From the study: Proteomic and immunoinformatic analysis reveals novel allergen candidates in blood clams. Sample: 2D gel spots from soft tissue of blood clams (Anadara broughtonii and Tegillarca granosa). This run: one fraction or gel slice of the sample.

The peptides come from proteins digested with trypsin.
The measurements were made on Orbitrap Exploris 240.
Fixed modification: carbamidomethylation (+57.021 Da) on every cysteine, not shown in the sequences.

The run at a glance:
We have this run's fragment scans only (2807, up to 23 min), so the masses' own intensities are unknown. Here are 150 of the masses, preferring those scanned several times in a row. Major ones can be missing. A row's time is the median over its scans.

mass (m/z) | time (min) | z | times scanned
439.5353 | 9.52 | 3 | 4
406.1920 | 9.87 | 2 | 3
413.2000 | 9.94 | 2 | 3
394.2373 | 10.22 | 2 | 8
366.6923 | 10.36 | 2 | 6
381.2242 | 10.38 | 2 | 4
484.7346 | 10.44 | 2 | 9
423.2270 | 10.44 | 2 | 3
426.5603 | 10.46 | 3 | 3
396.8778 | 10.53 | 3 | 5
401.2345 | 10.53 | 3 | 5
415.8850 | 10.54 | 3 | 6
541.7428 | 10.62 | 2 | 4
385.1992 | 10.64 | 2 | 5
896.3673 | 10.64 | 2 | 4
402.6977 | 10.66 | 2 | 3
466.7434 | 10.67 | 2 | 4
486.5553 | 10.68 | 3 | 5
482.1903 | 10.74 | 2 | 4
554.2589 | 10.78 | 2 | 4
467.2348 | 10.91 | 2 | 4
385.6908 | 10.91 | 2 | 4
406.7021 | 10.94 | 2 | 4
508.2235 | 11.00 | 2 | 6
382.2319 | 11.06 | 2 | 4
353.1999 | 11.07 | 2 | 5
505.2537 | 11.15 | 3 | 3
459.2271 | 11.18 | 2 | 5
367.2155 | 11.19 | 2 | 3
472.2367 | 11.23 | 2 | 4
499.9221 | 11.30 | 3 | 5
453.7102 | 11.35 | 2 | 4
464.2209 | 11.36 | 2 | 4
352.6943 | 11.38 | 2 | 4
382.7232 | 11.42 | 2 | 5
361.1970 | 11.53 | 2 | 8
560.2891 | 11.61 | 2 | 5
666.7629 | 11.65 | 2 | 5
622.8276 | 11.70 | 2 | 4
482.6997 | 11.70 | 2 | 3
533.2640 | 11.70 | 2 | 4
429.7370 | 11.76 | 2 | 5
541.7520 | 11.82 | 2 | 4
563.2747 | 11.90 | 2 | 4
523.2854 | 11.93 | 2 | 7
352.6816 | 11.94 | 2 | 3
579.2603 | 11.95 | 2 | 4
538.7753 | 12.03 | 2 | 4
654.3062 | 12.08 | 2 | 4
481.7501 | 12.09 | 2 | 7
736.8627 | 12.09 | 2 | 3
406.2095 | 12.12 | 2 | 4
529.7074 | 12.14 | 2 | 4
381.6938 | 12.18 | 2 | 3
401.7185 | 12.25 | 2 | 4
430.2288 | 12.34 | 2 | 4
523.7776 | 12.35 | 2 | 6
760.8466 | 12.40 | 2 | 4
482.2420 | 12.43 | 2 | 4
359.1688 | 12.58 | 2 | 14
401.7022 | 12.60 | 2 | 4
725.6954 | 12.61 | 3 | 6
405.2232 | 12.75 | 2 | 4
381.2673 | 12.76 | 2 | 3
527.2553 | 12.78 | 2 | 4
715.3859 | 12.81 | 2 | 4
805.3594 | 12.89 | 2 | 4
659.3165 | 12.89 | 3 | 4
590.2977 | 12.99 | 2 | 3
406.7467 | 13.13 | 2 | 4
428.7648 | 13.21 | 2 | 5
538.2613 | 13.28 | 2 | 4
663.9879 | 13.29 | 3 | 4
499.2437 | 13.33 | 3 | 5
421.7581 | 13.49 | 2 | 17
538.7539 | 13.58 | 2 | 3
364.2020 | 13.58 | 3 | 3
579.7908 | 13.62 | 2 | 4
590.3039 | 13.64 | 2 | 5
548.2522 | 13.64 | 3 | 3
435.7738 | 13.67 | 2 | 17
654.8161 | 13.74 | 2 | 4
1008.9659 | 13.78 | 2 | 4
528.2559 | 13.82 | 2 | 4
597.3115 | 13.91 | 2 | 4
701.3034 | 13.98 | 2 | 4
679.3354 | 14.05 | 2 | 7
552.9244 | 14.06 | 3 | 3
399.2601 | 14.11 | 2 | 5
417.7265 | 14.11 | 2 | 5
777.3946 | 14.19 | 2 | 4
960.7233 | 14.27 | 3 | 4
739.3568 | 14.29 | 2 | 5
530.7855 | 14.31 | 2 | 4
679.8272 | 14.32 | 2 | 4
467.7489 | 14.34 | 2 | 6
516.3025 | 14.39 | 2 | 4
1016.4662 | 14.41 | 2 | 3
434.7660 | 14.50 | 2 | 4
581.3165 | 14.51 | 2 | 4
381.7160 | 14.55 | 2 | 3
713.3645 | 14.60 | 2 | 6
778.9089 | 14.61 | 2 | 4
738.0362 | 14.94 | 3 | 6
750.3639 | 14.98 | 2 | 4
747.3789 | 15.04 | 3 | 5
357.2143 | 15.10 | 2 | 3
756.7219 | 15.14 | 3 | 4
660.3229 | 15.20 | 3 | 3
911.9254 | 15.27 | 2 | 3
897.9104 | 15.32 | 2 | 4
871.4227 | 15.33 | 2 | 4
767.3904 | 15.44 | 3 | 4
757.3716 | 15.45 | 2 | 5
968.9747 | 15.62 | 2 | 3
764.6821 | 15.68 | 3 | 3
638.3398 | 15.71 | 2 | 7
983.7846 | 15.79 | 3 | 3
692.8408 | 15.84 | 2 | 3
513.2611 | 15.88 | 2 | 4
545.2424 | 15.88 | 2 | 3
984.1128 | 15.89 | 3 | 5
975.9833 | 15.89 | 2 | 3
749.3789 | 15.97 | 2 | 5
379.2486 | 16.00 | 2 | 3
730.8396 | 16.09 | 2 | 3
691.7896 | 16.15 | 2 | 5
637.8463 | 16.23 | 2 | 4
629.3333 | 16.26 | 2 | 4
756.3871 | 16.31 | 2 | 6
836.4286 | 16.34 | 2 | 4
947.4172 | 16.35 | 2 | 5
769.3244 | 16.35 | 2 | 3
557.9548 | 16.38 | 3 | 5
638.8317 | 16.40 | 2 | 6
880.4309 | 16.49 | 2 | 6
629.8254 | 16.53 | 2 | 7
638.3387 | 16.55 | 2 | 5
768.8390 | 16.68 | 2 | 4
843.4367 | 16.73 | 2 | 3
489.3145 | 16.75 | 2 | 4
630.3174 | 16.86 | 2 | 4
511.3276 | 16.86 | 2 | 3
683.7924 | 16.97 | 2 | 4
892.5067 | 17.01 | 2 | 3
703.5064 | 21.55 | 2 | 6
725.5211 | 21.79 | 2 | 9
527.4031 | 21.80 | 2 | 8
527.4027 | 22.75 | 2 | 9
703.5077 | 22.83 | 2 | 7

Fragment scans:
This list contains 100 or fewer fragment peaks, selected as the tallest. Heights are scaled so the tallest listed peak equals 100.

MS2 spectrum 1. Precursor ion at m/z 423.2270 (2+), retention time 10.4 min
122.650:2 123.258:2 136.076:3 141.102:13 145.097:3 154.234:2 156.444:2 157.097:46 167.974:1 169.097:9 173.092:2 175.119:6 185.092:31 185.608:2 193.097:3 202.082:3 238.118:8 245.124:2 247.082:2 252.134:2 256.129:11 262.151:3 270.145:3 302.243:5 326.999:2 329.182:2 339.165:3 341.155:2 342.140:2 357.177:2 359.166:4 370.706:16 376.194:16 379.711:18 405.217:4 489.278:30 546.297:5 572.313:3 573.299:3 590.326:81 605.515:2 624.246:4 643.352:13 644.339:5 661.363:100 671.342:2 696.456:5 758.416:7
First choice: SPATLNSR, confident
Interpreted peaks: y1 (175.119), y2 (262.151), y3 (376.194), y4 (489.278), y5 (590.326), y6 (661.363), y7 (758.416), y7^2+ (379.711), b2 (185.092), b3 (256.129), b4 (357.177), b7 (671.342), y2-NH3 (245.124), y3-NH3 (359.166), y5-H2O (572.313), y5-NH3 (573.299), y6-H2O (643.352), y6-NH3 (644.339), y7-H2O^2+ (370.706), b3-H2O (238.118), b4-H2O (339.165), a2 (157.097), a4 (329.182), int. PA-CO (141.102), int. AT-CO (145.097), int. PA (169.097), int. AT (173.092), int. NS (202.082), int. PAT-H2O (252.134), int. PAT (270.145)

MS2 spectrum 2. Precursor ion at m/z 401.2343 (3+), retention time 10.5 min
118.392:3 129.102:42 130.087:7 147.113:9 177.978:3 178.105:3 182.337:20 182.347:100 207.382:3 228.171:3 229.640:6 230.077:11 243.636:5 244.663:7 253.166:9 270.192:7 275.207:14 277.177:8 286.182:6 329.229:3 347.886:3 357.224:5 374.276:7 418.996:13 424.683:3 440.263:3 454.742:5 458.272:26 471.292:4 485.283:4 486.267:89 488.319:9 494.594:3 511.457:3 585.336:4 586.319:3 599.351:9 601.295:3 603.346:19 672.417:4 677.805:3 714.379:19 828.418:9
First choice: LRSEIDNVKK, confident
Interpreted peaks: y1 (147.113), y2 (275.207), y3 (374.276), y4 (488.319), y4^2+ (244.663), y5 (603.346), b2 (270.192), b3 (357.224), b4 (486.267), b4^2+ (243.636), b5 (599.351), b6 (714.379), b7 (828.418), y1-H2O (129.102), y1-NH3 (130.087), y4-NH3 (471.292), y5-H2O (585.336), y5-NH3 (586.319), b2-NH3 (253.166), a3 (329.229), a4 (458.272), int. VK (228.171), int. DN (230.077)

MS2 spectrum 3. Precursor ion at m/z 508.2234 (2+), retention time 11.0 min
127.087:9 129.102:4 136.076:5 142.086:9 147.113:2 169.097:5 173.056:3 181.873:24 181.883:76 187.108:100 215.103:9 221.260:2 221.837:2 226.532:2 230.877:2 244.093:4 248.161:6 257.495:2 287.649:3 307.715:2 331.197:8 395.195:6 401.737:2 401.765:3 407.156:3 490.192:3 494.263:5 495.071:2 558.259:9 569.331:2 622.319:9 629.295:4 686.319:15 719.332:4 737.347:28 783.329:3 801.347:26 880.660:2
First choice: DVDGAYM[Oxidation]TK, confident
Interpreted peaks: y1 (147.113), y2 (248.161), y3 (395.195), y4 (558.259), y5 (629.295), y6 (686.319), y7 (801.347), b2 (215.103), y1-H2O (129.102), y3-CH4SO (331.197), y4-CH4SO (494.263), y6-CH4SO (622.319), y7-CH4SO (737.347), y7-H2O (783.329), a2 (187.108), int. DG (173.056), int. DGA (244.093), int. DGAY (407.156), immonium Y (136.076)

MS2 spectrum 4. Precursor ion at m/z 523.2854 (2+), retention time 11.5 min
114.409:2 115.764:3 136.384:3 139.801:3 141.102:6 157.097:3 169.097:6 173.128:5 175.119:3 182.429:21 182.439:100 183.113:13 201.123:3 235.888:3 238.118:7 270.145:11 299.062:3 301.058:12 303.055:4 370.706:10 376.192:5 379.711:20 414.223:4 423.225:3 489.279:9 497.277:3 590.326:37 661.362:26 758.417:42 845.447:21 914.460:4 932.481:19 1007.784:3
Against scan 1, the neutral mass is about 200.12 Da heavier. Recurring here: that scan's y1, y3, y4, y5, y6, y7 and y7^2+.
First choice: LSSPATLNSR, confident
Interpreted peaks: y1 (175.119), y3 (376.192), y4 (489.279), y5 (590.326), y6 (661.362), y7 (758.417), y7^2+ (379.711), y8 (845.447), y8^2+ (423.225), y9 (932.481), b2 (201.123), y7-H2O^2+ (370.706), y8-H2O^2+ (414.223), y9-H2O (914.460), b2-H2O (183.113), b3-H2O (270.145), a2 (173.128), int. PA-CO (141.102), int. PA (169.097)

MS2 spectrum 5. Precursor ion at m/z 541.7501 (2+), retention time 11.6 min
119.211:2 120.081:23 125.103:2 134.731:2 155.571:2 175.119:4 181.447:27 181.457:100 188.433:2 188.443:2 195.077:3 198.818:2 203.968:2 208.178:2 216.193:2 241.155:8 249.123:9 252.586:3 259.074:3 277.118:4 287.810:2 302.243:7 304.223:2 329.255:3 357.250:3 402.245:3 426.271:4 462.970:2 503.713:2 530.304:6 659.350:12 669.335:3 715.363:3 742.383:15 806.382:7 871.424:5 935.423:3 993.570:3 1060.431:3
First choice: FEM[Oxidation]EQNLR, confident
Interpreted peaks: y1 (175.119), y3 (402.245), y4 (530.304), y5 (659.350), y6 (806.382), y7 (935.423), b2 (277.118), y6-CH4SO (742.383), y7-CH4SO (871.424), a2 (249.123), immonium F (120.081)

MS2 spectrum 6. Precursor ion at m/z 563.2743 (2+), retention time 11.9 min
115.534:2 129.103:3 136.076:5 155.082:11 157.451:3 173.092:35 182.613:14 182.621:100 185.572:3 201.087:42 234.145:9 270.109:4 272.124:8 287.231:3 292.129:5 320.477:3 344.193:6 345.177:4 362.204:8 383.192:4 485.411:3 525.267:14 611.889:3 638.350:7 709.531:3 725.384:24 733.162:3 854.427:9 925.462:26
First choice: AEAESLYQSK, confident
Interpreted peaks: y2 (234.145), y3 (362.204), y4 (525.267), y5 (638.350), y6 (725.384), y7 (854.427), y8 (925.462), b2 (201.087), b3 (272.124), y1-H2O (129.103), y3-H2O (344.193), y3-NH3 (345.177), a2 (173.092), int. YQ (292.129), immonium Y (136.076)

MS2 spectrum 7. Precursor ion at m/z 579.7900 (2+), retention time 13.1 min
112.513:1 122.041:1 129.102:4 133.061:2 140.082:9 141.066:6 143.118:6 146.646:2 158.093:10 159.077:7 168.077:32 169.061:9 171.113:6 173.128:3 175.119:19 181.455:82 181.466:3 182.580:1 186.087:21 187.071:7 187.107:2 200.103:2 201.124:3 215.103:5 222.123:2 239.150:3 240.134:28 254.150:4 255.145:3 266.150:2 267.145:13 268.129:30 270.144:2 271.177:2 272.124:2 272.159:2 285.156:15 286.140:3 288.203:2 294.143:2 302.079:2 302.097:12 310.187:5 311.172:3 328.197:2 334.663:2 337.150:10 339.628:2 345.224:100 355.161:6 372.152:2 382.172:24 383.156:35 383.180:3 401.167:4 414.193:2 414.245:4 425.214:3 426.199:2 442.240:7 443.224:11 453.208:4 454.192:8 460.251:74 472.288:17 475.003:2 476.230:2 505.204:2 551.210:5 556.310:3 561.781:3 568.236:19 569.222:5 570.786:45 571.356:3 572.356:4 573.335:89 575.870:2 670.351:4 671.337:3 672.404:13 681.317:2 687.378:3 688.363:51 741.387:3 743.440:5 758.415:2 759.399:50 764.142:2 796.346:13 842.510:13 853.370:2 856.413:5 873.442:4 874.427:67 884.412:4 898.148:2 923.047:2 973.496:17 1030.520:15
First choice: QGVDADIN[Deamidated]GLR, confident
Interpreted peaks: y1 (175.119), y2 (288.203), y3 (345.224), y4 (460.251), y5 (573.335), y6 (688.363), y7 (759.399), y8 (874.427), y9 (973.496), y10 (1030.520), b2 (186.087), b3 (285.156), y2-NH3 (271.177), y3-NH3 (328.197), y4-H2O (442.240), y4-NH3 (443.224), y5-NH3 (556.310), y6-H2O (670.351), y6-NH3 (671.337), y7-H2O (741.387), y8-H2O (856.413), b2-H2O (168.077), b2-NH3 (169.061), b3-H2O (267.145), b3-NH3 (268.129), b4-H2O (382.172), b4-NH3 (383.156), b5-H2O (453.208), b5-NH3 (454.192), b6-H2O (568.236), b6-NH3 (569.222), b7-H2O (681.317), b8-H2O (796.346), b9-H2O (853.370), a2 (158.093), p-H2O^2+ (570.786), int. GL-CO (143.118), int. DA-CO (159.077), int. GL (171.113), int. DA (187.071), int. VD-CO (187.107), int. VD (215.103), int. GVD (272.124), int. VDA (286.140), int. DAD (302.097), int. VDAD (401.167)

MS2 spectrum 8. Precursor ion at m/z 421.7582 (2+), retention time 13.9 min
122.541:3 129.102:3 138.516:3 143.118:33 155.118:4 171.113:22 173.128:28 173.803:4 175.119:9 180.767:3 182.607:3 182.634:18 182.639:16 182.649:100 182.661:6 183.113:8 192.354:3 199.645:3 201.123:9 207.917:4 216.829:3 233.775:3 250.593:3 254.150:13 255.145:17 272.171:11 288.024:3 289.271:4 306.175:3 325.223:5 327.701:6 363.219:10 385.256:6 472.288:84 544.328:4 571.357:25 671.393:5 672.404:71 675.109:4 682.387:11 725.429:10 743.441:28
First choice: VATVSLPR, confident
Interpreted peaks: y1 (175.119), y2 (272.171), y3 (385.256), y4 (472.288), y5 (571.357), y6 (672.404), y7 (743.441), b2 (171.113), y2-NH3 (255.145), y6-H2O^2+ (327.701), y7-H2O (725.429), y7-H2O^2+ (363.219), b3-H2O (254.150), a2 (143.118), int. TV-CO (173.128), int. TV-H2O (183.113), int. TV (201.123)

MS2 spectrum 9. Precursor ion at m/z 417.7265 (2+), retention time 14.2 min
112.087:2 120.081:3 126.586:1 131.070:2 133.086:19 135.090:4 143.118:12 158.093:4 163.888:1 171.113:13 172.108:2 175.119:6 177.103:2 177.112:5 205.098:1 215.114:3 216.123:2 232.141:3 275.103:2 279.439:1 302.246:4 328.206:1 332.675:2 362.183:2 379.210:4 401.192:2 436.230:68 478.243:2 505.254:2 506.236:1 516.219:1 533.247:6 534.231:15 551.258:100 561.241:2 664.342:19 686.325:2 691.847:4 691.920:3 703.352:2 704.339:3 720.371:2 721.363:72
First choice: IGIN[Deamidated]GFGR, confident
Interpreted peaks: y1 (175.119), y2 (232.141), y3 (379.210), y4 (436.230), y5 (551.258), y6 (664.342), y6^2+ (332.675), y7 (721.363), b2 (171.113), y1-NH3 (158.093), y2-NH3 (215.114), y3-NH3 (362.183), y5-NH3 (534.231), y7-NH3 (704.339), a2 (143.118), int. GF-CO (177.103), int. GF (205.098), immonium R-NH3 (112.087), immonium F (120.081)

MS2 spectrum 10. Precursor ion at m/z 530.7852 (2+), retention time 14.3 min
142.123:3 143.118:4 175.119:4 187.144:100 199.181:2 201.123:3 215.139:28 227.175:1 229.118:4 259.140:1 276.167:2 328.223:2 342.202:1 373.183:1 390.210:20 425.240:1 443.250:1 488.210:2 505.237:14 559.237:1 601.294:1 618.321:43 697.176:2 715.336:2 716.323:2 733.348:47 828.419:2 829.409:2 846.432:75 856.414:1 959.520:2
First choice: TLLDIDNTR, confident
Interpreted peaks: y1 (175.119), y2 (276.167), y3 (390.210), y4 (505.237), y5 (618.321), y6 (733.348), y7 (846.432), y8 (959.520), b2 (215.139), b3 (328.223), b4 (443.250), y2-NH3 (259.140), y3-NH3 (373.183), y4-NH3 (488.210), y5-NH3 (601.294), y6-H2O (715.336), y6-NH3 (716.323), y7-H2O (828.419), y7-NH3 (829.409), b4-H2O (425.240), a2 (187.144), int. LL-CO (199.181), int. LD-CO (201.123), int. LL (227.175), int. LD (229.118), int. LLD (342.202)

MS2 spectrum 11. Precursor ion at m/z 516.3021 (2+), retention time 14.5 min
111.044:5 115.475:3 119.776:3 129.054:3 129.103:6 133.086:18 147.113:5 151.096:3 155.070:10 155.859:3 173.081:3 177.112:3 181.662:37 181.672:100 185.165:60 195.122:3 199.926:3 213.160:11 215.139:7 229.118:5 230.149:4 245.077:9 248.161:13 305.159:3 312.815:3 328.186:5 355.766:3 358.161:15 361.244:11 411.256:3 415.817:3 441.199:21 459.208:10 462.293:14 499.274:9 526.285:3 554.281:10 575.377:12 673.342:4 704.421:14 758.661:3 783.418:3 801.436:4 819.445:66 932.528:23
First choice: VLDELTLTK, confident
Interpreted peaks: y1 (147.113), y2 (248.161), y3 (361.244), y4 (462.293), y5 (575.377), y6 (704.421), y7 (819.445), y8 (932.528), b2 (213.160), b3 (328.186), y1-H2O (129.103), y2-H2O (230.149), y7-H2O (801.436), a2 (185.165), int. LT (215.139), int. LD (229.118), int. DE (245.077), int. LDE (358.161), int. DELT (459.208)

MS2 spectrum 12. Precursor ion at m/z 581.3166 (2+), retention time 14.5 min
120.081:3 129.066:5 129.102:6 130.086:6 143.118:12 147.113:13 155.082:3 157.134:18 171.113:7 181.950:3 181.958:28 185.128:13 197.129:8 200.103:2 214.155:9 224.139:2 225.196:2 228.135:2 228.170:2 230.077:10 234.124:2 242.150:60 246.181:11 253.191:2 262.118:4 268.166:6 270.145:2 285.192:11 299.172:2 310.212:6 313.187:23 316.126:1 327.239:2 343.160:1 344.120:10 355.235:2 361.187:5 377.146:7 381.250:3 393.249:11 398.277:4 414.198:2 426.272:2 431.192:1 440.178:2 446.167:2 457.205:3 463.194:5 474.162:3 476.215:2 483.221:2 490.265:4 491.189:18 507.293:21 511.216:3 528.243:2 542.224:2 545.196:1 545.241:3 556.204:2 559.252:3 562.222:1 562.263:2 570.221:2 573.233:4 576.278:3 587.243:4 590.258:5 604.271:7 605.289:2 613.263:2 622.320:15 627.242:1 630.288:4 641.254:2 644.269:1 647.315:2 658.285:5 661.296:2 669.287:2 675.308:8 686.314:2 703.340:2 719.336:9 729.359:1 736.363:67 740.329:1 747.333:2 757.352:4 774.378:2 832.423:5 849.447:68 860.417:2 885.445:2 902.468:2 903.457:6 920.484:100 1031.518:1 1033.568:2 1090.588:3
First choice: AGIALNDNFVK, confident
Interpreted peaks: y1 (147.113), y2 (246.181), y3 (393.249), y4 (507.293), y5 (622.320), y6 (736.363), y7 (849.447), y8 (920.484), y9 (1033.568), y10 (1090.588), b2 (129.066), b3 (242.150), b4 (313.187), b5 (426.272), y1-H2O (129.102), y1-NH3 (130.086), y2-H2O (228.170), y4-NH3 (490.265), y5-NH3 (605.289), y6-NH3 (719.336), y7-NH3 (832.423), y8-H2O (902.468), y8-NH3 (903.457), b3-H2O (224.139), a3 (214.155), a4 (285.192), a5 (398.277), int. GI-CO (143.118), int. IA-CO (157.134), int. GI (171.113), int. IA (185.128), int. LN (228.135), int. ND (230.077), int. NF-CO (234.124), int. NF (262.118), int. ALN (299.172), int. LND (343.160), int. NDN (344.120), int. GIAL (355.235), int. NFV (361.187), int. DNF (377.146), int. ALND (414.198), int. LNDN (457.205), int. DNFV (476.215), int. NDNF (491.189), immonium F (120.081)

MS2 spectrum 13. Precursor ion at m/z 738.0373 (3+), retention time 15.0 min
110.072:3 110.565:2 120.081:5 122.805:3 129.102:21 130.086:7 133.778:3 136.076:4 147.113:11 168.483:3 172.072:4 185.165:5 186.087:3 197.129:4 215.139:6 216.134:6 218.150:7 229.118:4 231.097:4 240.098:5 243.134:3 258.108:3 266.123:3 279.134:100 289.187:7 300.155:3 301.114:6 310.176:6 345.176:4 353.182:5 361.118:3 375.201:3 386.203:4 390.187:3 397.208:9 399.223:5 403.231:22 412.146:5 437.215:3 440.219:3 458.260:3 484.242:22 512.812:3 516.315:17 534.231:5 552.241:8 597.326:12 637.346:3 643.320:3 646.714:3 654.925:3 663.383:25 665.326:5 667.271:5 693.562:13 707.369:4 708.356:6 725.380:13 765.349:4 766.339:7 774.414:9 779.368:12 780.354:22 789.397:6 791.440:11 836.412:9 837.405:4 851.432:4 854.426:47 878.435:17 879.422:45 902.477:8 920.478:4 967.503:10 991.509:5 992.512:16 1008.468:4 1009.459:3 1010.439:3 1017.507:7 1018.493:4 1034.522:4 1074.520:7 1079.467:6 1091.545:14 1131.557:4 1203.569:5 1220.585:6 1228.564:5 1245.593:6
First choice: SKELTTEIDNNIEQISSYK, confident
Interpreted peaks: y1 (147.113), y2 (310.176), y3 (397.208), y4 (484.242), y5 (597.326), y6 (725.380), y7 (854.426), y8 (967.503), b2 (216.134), b3 (345.176), b4 (458.260), b7 (789.397), b8 (902.477), b9 (1017.507), b10 (1131.557), b11 (1245.593), y1-H2O (129.102), y1-NH3 (130.086), y6-H2O (707.369), y6-NH3 (708.356), y7-H2O (836.412), y7-NH3 (837.405), b7-H2O^2+ (386.203), b11-NH3 (1228.564), immonium Y (136.076)

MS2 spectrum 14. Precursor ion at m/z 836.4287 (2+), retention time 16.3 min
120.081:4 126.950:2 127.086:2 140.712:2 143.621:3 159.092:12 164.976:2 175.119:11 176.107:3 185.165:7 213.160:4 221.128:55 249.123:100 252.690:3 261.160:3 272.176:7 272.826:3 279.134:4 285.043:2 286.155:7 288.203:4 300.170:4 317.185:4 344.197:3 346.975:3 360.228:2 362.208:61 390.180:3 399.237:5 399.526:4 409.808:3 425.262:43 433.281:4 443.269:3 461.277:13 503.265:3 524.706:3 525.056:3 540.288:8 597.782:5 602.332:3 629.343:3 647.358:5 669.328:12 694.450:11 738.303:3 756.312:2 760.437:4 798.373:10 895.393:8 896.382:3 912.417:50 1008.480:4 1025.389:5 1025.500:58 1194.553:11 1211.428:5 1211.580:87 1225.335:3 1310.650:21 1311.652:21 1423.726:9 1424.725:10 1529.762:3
First choice: TFLVWINEEDHLR, confident
Interpreted peaks: y1 (175.119), y2 (288.203), y3 (425.262), y4 (540.288), y5 (669.328), y6 (798.373), y7 (912.417), y8 (1025.500), y9 (1211.580), y10 (1310.650), y11 (1423.726), b2 (249.123), b3 (362.208), b4 (461.277), b5 (647.358), b6 (760.437), y7-NH3 (895.393), y8-NH3 (1008.480), y9-NH3 (1194.553), y9-NH3^2+ (597.782), b3-H2O (344.197), b4-H2O (443.269), b5-H2O (629.343), a2 (221.128), a4 (433.281), int. LV-CO (185.165), int. LV (213.160), int. FL (261.160), int. WI-CO (272.176), int. VW (286.155), int. WI (300.170), int. FLV (360.228), int. LVW (399.237), immonium F (120.081), immonium W (159.092), y10 isotope (1311.652), y11 isotope (1424.725)

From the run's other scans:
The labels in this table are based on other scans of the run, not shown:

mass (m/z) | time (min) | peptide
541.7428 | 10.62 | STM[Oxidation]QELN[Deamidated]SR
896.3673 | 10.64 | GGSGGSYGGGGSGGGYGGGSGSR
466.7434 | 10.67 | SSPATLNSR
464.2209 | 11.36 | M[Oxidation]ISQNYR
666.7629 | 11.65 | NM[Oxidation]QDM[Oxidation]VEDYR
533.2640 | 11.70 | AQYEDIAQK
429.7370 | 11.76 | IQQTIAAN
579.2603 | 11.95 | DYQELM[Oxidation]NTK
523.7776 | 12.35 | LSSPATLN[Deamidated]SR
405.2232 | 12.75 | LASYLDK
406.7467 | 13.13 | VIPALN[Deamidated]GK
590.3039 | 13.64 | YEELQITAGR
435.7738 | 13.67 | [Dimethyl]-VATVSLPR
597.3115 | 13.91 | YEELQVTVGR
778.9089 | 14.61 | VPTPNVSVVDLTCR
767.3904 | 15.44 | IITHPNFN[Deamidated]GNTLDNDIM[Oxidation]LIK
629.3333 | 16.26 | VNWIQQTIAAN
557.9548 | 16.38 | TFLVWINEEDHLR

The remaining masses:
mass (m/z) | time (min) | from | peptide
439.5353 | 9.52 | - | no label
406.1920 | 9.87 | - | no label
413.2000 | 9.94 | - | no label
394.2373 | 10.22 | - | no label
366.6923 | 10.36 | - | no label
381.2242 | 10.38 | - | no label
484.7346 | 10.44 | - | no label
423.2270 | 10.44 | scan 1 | SPATLNSR
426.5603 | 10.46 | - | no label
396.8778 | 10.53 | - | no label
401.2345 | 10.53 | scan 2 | LRSEIDNVKK
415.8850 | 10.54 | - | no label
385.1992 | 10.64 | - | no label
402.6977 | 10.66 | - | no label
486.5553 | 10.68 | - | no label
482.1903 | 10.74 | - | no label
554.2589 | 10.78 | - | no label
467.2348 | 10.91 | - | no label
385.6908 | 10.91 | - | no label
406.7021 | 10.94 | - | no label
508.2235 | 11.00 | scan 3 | DVDGAYM[Oxidation]TK
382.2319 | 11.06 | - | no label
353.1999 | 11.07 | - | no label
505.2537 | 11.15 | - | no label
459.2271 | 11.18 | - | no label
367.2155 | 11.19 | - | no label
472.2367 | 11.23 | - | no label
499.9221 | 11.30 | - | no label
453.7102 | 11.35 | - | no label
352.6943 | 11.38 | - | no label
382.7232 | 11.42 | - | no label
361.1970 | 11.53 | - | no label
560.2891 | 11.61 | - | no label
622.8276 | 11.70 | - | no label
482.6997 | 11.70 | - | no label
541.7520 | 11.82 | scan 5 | FEM[Oxidation]EQNLR
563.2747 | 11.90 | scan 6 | AEAESLYQSK
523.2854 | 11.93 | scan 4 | LSSPATLNSR
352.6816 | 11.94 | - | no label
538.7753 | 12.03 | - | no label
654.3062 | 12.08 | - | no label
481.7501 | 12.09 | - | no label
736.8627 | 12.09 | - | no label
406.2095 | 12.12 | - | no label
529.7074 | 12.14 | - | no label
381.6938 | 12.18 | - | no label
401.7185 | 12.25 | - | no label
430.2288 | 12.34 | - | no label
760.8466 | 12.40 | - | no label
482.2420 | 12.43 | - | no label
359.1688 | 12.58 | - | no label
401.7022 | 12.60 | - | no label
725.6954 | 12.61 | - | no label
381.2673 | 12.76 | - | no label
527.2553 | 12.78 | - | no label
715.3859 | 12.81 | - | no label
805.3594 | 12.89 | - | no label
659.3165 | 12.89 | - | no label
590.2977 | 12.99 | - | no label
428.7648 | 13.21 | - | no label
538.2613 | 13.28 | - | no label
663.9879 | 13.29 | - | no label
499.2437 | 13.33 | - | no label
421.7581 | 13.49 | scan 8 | VATVSLPR
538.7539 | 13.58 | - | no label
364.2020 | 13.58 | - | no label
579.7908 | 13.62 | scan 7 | QGVDADIN[Deamidated]GLR
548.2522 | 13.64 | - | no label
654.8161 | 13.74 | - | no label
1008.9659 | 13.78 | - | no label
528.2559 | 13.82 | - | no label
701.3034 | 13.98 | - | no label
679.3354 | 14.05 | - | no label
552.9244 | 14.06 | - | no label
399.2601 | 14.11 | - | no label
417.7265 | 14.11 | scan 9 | IGIN[Deamidated]GFGR
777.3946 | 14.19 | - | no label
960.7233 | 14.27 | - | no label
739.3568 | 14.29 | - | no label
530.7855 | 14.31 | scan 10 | TLLDIDNTR
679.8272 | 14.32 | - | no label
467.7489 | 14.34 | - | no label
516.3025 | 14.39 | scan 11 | VLDELTLTK
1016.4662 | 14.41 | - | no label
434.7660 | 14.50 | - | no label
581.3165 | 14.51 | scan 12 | AGIALNDNFVK
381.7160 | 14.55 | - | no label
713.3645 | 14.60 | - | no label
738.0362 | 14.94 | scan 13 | SKELTTEIDNNIEQISSYK
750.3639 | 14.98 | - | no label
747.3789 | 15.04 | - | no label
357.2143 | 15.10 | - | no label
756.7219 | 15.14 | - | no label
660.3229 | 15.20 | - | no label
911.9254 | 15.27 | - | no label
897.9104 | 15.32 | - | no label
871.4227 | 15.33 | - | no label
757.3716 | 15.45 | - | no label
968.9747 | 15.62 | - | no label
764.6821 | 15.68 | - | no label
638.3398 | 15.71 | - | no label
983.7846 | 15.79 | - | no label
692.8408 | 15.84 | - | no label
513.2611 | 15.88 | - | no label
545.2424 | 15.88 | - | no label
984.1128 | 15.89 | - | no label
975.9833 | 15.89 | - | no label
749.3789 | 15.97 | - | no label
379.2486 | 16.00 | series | likely a PEG-type polymer or detergent, one of a series with steps of C2H4O
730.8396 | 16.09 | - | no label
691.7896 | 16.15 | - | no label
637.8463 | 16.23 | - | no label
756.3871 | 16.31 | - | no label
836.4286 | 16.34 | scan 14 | TFLVWINEEDHLR
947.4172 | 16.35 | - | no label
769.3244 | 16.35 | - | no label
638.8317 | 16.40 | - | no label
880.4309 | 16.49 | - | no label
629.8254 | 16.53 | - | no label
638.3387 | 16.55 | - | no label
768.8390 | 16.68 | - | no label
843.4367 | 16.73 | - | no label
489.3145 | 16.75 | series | likely a PEG-type polymer or detergent, one of a series with steps of C2H4O
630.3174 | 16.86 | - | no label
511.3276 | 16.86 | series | likely a PEG-type polymer or detergent, one of a series with steps of C2H4O
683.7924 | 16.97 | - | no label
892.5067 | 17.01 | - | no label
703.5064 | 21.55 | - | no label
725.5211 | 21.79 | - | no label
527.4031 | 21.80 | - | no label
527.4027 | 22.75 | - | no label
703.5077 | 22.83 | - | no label